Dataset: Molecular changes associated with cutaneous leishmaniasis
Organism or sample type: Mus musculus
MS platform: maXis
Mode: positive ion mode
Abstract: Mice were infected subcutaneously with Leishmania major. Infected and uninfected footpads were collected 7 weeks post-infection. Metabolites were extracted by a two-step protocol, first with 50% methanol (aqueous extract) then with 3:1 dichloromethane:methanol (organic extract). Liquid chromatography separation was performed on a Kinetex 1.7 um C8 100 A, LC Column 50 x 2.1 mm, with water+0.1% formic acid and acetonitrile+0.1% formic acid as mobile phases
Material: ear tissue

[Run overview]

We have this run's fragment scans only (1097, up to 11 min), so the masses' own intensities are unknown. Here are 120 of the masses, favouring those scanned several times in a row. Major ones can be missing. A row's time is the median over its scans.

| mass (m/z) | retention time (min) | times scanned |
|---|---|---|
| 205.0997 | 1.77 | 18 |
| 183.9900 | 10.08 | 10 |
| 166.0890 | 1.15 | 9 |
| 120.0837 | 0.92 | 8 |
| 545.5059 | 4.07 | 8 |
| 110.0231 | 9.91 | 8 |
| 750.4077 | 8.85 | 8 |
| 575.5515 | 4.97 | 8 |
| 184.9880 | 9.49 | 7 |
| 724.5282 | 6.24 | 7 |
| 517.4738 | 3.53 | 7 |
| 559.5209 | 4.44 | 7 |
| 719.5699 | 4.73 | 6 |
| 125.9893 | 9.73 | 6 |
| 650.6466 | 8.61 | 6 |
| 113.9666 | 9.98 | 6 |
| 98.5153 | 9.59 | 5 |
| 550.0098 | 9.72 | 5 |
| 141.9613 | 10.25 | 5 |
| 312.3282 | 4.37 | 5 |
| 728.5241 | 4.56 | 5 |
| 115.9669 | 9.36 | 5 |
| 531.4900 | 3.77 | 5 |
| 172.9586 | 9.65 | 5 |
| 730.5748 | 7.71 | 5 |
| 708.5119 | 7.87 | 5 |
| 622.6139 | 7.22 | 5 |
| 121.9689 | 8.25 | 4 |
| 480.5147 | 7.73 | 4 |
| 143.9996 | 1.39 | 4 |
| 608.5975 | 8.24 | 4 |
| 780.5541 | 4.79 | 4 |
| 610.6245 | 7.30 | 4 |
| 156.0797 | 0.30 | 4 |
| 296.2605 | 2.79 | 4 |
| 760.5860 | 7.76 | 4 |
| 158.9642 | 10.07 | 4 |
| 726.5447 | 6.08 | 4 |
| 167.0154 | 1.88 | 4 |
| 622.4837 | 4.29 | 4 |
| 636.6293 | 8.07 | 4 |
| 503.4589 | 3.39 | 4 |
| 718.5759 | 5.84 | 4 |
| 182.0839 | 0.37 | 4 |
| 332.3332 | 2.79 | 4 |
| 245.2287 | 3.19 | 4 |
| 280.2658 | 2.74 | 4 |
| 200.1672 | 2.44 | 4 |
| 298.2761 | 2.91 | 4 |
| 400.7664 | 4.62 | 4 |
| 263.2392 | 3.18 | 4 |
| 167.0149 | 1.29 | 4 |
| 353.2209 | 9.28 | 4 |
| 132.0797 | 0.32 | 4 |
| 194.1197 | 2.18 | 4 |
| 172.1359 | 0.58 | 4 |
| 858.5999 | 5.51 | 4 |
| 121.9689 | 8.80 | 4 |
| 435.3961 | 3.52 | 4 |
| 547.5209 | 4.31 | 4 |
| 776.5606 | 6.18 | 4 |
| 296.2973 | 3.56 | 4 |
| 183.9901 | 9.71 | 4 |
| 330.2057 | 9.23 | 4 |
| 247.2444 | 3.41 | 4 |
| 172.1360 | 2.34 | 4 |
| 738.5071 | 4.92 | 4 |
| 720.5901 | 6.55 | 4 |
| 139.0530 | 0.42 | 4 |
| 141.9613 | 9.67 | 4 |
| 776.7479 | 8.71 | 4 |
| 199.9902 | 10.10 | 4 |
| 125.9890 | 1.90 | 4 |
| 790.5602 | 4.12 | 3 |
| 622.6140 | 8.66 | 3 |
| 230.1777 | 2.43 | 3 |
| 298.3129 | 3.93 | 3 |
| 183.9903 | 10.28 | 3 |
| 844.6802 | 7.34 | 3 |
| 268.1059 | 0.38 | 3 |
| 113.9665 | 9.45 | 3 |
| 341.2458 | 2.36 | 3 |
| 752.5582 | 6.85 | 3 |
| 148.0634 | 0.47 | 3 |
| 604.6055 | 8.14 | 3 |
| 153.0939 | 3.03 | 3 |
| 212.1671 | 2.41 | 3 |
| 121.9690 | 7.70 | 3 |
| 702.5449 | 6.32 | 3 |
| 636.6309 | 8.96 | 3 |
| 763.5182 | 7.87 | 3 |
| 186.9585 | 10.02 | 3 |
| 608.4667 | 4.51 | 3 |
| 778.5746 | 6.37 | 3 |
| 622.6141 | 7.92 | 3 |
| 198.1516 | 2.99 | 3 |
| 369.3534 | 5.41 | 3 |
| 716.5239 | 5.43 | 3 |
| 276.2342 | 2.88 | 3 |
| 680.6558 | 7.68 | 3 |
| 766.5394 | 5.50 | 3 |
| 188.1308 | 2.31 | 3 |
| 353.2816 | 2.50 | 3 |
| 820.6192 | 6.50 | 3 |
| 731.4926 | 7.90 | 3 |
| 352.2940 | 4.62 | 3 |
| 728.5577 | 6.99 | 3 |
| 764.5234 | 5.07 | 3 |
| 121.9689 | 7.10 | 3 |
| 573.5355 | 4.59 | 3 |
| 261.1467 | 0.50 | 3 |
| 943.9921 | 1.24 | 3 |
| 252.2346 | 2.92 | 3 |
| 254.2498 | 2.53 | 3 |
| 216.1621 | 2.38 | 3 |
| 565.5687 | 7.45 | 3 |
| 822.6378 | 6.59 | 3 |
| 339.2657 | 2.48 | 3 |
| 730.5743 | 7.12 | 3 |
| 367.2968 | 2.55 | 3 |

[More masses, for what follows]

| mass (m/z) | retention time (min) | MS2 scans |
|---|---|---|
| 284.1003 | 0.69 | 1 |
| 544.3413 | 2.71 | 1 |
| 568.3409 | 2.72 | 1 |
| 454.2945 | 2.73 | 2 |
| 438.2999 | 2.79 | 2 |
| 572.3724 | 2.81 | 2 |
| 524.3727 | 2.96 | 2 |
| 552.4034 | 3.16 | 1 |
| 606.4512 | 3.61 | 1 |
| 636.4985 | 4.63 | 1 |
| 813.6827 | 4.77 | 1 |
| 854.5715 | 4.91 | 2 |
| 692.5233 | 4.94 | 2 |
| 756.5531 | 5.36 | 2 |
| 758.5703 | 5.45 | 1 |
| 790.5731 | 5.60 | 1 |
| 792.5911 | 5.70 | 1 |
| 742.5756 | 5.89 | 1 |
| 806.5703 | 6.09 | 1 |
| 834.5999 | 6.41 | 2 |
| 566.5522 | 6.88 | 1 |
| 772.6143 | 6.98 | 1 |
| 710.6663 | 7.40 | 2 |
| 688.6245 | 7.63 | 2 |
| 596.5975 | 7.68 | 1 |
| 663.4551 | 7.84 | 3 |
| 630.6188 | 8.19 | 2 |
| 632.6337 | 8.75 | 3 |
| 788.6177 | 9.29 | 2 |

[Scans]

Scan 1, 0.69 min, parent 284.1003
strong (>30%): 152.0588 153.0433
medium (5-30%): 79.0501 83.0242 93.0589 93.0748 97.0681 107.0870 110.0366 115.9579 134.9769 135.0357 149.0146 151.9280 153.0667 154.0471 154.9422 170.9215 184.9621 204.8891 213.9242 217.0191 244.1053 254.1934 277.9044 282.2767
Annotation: Precursor loses C5H8O4 to 152.0588. [M+H]+ of C10H13N5O5; a weak lead is Guanosine, Nc1nc2c(ncn2C2OC(CO)C(O)C2O)c(=O)[nH]1 or something close to it. (p = 0.56). Likely class: Purine nucleosides.
Possible structures for C10H13N5O5 [M+H]+ (probability): Guanosine, Nc1nc2c(ncn2C2OC(CO)C(O)C2O)c(=O)[nH]1: 36%; not listed: 64%

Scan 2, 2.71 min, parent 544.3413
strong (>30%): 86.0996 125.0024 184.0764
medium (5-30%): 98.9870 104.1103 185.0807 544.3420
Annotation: A weak lead: LPC 20:4, C28H50NO7P, [M+H]+. (p = 0.61)

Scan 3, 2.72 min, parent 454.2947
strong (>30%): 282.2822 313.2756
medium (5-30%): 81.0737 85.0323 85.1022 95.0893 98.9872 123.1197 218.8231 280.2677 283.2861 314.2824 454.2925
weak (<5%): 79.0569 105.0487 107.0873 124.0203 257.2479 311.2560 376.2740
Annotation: LPE 16:0, C21H44NO7P, [M+H]+; lysophosphatidylethanolamine by its class-specific fragments.

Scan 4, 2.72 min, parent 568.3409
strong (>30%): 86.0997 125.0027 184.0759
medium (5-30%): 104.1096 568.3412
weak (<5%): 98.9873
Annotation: A weak lead: LPC 22:6, C30H50NO7P, [M+H]+. (p = 0.55)

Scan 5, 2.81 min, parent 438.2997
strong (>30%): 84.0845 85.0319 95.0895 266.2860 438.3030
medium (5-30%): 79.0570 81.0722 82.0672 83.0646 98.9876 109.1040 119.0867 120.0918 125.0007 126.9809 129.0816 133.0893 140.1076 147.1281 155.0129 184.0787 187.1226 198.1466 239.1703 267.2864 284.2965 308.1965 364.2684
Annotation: A weak lead: LPE O-16:1, C21H44NO6P, [M+H]+.

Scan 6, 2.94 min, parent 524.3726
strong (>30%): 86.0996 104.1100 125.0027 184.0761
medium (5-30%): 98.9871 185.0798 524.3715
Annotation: C26H54NO7P, seen as [M+H]+: LPC 18:0. Alternative with the same formula: LPC 18:0 or its isomer PC O-18:0. (lysophosphatidylcholine)

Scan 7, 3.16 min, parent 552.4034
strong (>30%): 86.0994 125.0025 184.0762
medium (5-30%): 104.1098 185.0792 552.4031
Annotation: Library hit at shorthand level: LPC 20:0 | C28H58NO7P | [M+H]+. Compound class: lysophosphatidylcholine.

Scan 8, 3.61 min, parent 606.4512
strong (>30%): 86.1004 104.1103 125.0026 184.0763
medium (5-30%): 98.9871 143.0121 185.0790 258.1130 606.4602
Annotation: Probably LPC 24:1, C32H64NO7P, as [M+H]+. (p = 0.73)

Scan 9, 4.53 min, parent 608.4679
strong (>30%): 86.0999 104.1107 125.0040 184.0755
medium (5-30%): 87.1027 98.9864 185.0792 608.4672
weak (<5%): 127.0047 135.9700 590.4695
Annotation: C32H66NO7P, seen as [M+H]+: LPC 24:0.

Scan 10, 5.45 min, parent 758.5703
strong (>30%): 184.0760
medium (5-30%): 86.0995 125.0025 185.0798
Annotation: Lipid PC 34:2 (C42H80NO8P, [M+H]+); chains and positions are not fixed. (p = 0.98)

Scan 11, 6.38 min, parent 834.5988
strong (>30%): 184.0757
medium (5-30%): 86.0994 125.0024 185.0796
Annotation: Lipid PC 40:6 (C48H84NO8P, [M+H]+); chains and positions are not fixed. (p = 0.98)

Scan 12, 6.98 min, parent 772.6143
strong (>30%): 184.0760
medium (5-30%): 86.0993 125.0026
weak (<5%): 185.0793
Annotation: Lipid PC O-36:2 (C44H86NO7P, [M+H]+); chains and positions are not fixed. (p = 0.97)

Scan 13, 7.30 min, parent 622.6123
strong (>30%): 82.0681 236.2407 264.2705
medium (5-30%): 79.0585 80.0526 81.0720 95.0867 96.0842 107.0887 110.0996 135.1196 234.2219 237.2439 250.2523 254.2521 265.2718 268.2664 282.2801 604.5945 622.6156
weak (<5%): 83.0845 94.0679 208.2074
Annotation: Cer 40:1;O2, C40H79NO3, [M+H]+; ceramide by its class-specific fragments.

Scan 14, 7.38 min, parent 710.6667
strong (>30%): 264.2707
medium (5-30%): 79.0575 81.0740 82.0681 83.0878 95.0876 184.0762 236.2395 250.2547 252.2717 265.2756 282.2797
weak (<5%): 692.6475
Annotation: A weak lead: Cer 44:1;O4, C44H87NO5, [M+H]+. (p = 0.77)

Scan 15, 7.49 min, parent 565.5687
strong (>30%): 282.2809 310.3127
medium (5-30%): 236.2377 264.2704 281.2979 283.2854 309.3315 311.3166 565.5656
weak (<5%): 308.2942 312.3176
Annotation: Likely N-[2-(hexadecanoylamino)ethyl]octadecanamide, CCCCCCCCCCCCCCCCCC(=O)NCCNC(=O)CCCCCCCCCCCCCCC or a close isomer (C36H72N2O2, [M+H]+). (p = 0.71)

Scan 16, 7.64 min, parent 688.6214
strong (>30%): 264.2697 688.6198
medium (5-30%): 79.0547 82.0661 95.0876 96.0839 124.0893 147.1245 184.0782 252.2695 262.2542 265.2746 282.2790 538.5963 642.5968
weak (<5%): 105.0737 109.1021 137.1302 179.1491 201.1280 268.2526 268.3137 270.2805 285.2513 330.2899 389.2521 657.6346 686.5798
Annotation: A weak lead: Cer 42:1;O3, C42H83NO4, [M+Na]+. (p = 0.58)

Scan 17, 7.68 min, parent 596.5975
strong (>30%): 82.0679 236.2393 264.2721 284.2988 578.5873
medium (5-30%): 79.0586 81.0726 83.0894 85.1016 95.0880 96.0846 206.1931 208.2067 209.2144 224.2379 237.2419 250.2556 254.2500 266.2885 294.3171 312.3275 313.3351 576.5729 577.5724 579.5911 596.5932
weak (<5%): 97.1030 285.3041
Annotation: Precursor loses H2O to 578.5873. Lipid Cer 38:0;O2 (C38H77NO3, [M+H]+); chains and positions are not fixed. Some main peaks are unassigned, so the spectrum may be mixed.

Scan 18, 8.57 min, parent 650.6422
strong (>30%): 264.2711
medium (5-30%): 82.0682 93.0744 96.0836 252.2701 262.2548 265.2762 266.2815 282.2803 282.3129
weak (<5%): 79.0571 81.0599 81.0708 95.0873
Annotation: Level 3: Cer 18:1;O2/24:0 | C42H83NO3 | [M+H]+.

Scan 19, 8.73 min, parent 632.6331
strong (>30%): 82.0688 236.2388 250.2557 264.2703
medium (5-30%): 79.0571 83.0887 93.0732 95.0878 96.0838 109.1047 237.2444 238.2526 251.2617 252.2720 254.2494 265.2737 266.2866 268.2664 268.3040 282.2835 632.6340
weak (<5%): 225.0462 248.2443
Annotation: Cer 42:1;O2, C42H83NO3, [M+H-H2O]+; ceramide by its class-specific fragments.

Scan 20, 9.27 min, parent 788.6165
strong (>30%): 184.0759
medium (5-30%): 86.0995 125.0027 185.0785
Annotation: Lipid PC 36:1 (C44H86NO8P, [M+H]+); chains and positions are not fixed. (p = 0.96)

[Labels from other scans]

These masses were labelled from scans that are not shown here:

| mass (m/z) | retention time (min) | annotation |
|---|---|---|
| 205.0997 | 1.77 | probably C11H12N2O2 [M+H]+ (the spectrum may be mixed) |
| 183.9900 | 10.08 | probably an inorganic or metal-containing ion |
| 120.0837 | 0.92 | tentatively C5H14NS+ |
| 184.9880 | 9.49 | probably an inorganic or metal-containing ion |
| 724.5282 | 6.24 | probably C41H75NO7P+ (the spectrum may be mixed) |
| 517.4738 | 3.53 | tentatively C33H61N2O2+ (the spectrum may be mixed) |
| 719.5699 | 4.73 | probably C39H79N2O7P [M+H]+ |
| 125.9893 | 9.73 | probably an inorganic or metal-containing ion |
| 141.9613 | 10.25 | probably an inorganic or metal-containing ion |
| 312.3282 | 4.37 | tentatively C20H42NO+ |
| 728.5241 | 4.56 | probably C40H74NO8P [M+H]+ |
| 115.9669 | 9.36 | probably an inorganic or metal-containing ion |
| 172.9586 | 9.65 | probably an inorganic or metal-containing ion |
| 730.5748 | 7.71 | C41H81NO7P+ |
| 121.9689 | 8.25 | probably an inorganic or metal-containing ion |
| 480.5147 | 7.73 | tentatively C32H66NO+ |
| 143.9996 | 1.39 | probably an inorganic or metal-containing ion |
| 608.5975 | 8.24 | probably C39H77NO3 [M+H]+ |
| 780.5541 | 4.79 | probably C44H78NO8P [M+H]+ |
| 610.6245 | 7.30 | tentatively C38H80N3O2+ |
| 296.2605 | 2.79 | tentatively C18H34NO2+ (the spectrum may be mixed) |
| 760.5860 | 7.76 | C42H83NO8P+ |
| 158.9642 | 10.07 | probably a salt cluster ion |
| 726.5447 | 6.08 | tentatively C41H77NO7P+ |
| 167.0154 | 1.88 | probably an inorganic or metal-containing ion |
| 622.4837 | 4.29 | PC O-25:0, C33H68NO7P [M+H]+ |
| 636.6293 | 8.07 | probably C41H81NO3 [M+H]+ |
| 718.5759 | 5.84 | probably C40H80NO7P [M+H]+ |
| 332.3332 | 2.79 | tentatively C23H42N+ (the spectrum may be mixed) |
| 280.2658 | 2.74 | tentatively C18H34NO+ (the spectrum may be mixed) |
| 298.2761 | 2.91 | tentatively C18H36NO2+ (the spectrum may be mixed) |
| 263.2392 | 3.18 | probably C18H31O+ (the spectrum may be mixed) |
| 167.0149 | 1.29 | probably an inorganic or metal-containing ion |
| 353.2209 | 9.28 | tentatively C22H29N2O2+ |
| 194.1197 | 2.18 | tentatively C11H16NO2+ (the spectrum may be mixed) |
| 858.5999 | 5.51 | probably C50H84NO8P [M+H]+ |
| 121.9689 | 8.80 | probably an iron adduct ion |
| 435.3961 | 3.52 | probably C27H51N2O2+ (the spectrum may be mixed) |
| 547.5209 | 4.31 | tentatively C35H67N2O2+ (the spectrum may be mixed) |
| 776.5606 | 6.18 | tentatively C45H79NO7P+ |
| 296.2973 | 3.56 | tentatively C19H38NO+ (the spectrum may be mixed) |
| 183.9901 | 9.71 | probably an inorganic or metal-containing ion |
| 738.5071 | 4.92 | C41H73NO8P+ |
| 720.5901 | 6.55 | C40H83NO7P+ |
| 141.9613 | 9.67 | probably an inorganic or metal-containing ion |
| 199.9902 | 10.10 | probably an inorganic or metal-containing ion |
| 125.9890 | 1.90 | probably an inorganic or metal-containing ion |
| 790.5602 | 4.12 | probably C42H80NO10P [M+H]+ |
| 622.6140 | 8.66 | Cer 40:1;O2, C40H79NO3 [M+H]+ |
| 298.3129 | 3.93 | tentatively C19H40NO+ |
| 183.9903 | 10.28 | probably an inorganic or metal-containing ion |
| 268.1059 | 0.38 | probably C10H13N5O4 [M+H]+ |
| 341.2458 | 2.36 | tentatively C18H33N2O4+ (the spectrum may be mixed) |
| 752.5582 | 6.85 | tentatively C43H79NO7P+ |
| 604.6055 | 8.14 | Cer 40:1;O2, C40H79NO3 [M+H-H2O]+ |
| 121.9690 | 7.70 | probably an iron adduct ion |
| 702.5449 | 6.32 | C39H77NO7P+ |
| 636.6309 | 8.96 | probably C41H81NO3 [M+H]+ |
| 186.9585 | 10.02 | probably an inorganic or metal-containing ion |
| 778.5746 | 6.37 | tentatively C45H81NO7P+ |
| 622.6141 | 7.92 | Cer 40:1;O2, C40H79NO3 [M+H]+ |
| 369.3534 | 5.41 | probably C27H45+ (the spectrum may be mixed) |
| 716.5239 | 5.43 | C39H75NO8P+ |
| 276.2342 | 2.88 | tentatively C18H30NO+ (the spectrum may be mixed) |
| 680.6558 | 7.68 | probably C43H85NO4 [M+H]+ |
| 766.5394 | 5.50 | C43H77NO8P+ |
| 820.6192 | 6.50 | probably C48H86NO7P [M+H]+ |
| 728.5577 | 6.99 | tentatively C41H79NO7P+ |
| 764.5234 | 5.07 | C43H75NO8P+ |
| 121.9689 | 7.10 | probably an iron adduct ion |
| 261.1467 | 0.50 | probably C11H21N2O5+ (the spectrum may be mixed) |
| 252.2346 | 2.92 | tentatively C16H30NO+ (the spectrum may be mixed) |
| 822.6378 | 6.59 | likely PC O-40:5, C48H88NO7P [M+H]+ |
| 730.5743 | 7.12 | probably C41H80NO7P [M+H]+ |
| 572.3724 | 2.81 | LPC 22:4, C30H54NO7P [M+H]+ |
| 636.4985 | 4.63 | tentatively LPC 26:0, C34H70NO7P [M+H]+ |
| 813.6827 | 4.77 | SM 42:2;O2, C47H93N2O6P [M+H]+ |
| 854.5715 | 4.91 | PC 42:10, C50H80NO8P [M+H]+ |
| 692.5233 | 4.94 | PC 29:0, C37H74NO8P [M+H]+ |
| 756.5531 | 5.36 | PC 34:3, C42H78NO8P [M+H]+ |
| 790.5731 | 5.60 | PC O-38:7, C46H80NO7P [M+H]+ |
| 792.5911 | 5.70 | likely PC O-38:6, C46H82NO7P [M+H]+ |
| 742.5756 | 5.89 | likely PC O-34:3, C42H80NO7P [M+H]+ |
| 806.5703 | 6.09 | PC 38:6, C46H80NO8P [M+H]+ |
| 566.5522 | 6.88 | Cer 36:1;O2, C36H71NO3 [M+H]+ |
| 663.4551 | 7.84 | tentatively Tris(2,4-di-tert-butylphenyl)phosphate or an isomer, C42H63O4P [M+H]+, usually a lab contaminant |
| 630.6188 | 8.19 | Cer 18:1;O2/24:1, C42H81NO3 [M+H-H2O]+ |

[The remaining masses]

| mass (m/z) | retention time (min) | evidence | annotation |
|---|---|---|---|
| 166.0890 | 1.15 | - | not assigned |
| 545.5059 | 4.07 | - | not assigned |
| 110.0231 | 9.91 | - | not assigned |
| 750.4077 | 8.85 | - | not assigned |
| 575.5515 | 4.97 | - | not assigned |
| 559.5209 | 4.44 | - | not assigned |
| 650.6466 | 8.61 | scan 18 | Cer 18:1;O2/24:0, C42H83NO3 [M+H]+ |
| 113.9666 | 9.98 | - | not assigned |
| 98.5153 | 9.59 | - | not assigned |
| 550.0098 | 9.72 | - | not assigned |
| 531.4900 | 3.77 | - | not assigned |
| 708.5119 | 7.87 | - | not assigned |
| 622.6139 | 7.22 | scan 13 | Cer 40:1;O2, C40H79NO3 [M+H]+ |
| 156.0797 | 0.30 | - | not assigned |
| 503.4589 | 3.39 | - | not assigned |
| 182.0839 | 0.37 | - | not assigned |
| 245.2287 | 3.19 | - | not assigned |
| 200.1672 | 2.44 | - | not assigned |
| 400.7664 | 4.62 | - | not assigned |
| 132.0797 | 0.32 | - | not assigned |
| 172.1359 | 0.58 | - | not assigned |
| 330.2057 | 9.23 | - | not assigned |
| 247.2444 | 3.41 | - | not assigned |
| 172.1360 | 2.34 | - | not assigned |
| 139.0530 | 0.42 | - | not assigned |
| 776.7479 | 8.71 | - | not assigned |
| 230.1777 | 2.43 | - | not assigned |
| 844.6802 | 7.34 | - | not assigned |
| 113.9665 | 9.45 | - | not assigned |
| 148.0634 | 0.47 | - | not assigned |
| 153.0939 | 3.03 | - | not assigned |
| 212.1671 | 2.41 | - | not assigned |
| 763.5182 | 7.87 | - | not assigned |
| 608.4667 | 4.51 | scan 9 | putatively LPC 24:0, C32H66NO7P [M+H]+ |
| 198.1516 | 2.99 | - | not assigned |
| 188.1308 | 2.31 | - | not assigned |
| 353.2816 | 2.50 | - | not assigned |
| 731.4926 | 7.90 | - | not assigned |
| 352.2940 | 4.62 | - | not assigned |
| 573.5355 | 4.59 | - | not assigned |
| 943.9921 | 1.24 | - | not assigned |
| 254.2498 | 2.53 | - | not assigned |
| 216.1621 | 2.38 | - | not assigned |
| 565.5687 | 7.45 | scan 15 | likely N-[2-(hexadecanoylamino)ethyl]octadecanamide or an isomer, C36H72N2O2 [M+H]+, usually a lab contaminant |
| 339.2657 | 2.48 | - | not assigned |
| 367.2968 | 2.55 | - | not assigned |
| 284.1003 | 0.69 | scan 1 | tentatively Guanosine or an isomer, C10H13N5O5 [M+H]+ |
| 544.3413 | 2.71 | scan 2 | tentatively LPC 20:4, C28H50NO7P [M+H]+ |
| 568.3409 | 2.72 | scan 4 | tentatively LPC 22:6, C30H50NO7P [M+H]+ |
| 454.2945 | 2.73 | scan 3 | LPE 16:0, C21H44NO7P [M+H]+ |
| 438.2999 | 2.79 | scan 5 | tentatively LPE O-16:1, C21H44NO6P [M+H]+ |
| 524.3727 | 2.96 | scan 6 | putatively LPC 18:0 or an isomer, C26H54NO7P [M+H]+ |
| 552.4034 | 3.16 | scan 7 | putatively LPC 20:0, C28H58NO7P [M+H]+ |
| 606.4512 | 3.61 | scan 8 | likely LPC 24:1, C32H64NO7P [M+H]+ |
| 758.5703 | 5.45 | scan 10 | PC 34:2, C42H80NO8P [M+H]+ |
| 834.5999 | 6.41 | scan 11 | PC 40:6, C48H84NO8P [M+H]+ |
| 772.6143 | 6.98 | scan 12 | PC O-36:2, C44H86NO7P [M+H]+ |
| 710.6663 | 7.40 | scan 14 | tentatively Cer 44:1;O4, C44H87NO5 [M+H]+ |
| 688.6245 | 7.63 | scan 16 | tentatively Cer 42:1;O3, C42H83NO4 [M+Na]+ |
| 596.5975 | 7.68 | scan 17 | likely Cer 38:0;O2, C38H77NO3 [M+H]+ (the spectrum may be mixed) |
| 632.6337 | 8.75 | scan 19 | Cer 42:1;O2, C42H83NO3 [M+H-H2O]+ |
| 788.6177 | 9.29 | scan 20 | PC 36:1, C44H86NO8P [M+H]+ |

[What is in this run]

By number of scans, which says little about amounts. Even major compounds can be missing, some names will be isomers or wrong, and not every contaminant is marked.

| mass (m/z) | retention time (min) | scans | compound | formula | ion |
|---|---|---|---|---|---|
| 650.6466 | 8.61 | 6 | Cer 18:1;O2/24:0 | C42H83NO3 | [M+H]+ |
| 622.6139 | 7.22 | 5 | Cer 40:1;O2 | C40H79NO3 | [M+H]+ |
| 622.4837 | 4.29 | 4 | PC O-25:0 | C33H68NO7P | [M+H]+ |
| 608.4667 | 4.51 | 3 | putatively LPC 24:0 | C32H66NO7P | [M+H]+ |
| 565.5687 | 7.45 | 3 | likely N-[2-(hexadecanoylamino)ethyl]octadecanamide or an isomer, usually a lab contaminant | C36H72N2O2 | [M+H]+ |
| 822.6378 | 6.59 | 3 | likely PC O-40:5 | C48H88NO7P | [M+H]+ |
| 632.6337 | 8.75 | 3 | Cer 42:1;O2 | C42H83NO3 | [M+H-H2O]+ |
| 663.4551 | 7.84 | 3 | tentatively Tris(2,4-di-tert-butylphenyl)phosphate or an isomer, usually a lab contaminant | C42H63O4P | [M+H]+ |
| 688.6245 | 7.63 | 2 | tentatively Cer 42:1;O3 | C42H83NO4 | [M+Na]+ |
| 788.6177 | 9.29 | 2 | PC 36:1 | C44H86NO8P | [M+H]+ |
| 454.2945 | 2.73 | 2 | LPE 16:0 | C21H44NO7P | [M+H]+ |
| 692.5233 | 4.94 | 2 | PC 29:0 | C37H74NO8P | [M+H]+ |
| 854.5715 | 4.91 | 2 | PC 42:10 | C50H80NO8P | [M+H]+ |
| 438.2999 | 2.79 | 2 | tentatively LPE O-16:1 | C21H44NO6P | [M+H]+ |
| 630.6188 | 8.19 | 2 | Cer 18:1;O2/24:1 | C42H81NO3 | [M+H-H2O]+ |
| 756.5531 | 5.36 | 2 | PC 34:3 | C42H78NO8P | [M+H]+ |
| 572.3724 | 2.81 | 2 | LPC 22:4 | C30H54NO7P | [M+H]+ |
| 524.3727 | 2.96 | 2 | putatively LPC 18:0 or an isomer | C26H54NO7P | [M+H]+ |
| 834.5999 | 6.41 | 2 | PC 40:6 | C48H84NO8P | [M+H]+ |
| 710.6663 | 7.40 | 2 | tentatively Cer 44:1;O4 | C44H87NO5 | [M+H]+ |
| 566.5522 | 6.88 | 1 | Cer 36:1;O2 | C36H71NO3 | [M+H]+ |
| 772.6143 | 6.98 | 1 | PC O-36:2 | C44H86NO7P | [M+H]+ |
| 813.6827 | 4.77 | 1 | SM 42:2;O2 | C47H93N2O6P | [M+H]+ |
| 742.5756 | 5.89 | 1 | likely PC O-34:3 | C42H80NO7P | [M+H]+ |
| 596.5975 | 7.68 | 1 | likely Cer 38:0;O2 (the spectrum may be mixed) | C38H77NO3 | [M+H]+ |
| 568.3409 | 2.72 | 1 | tentatively LPC 22:6 | C30H50NO7P | [M+H]+ |
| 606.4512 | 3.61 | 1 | likely LPC 24:1 | C32H64NO7P | [M+H]+ |
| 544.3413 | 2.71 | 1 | tentatively LPC 20:4 | C28H50NO7P | [M+H]+ |
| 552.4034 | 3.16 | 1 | putatively LPC 20:0 | C28H58NO7P | [M+H]+ |
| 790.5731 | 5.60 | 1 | PC O-38:7 | C46H80NO7P | [M+H]+ |
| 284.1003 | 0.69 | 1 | tentatively Guanosine or an isomer | C10H13N5O5 | [M+H]+ |
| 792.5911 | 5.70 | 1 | likely PC O-38:6 | C46H82NO7P | [M+H]+ |
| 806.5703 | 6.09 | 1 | PC 38:6 | C46H80NO8P | [M+H]+ |
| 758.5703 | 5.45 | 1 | PC 34:2 | C42H80NO8P | [M+H]+ |
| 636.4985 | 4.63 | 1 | tentatively LPC 26:0 | C34H70NO7P | [M+H]+ |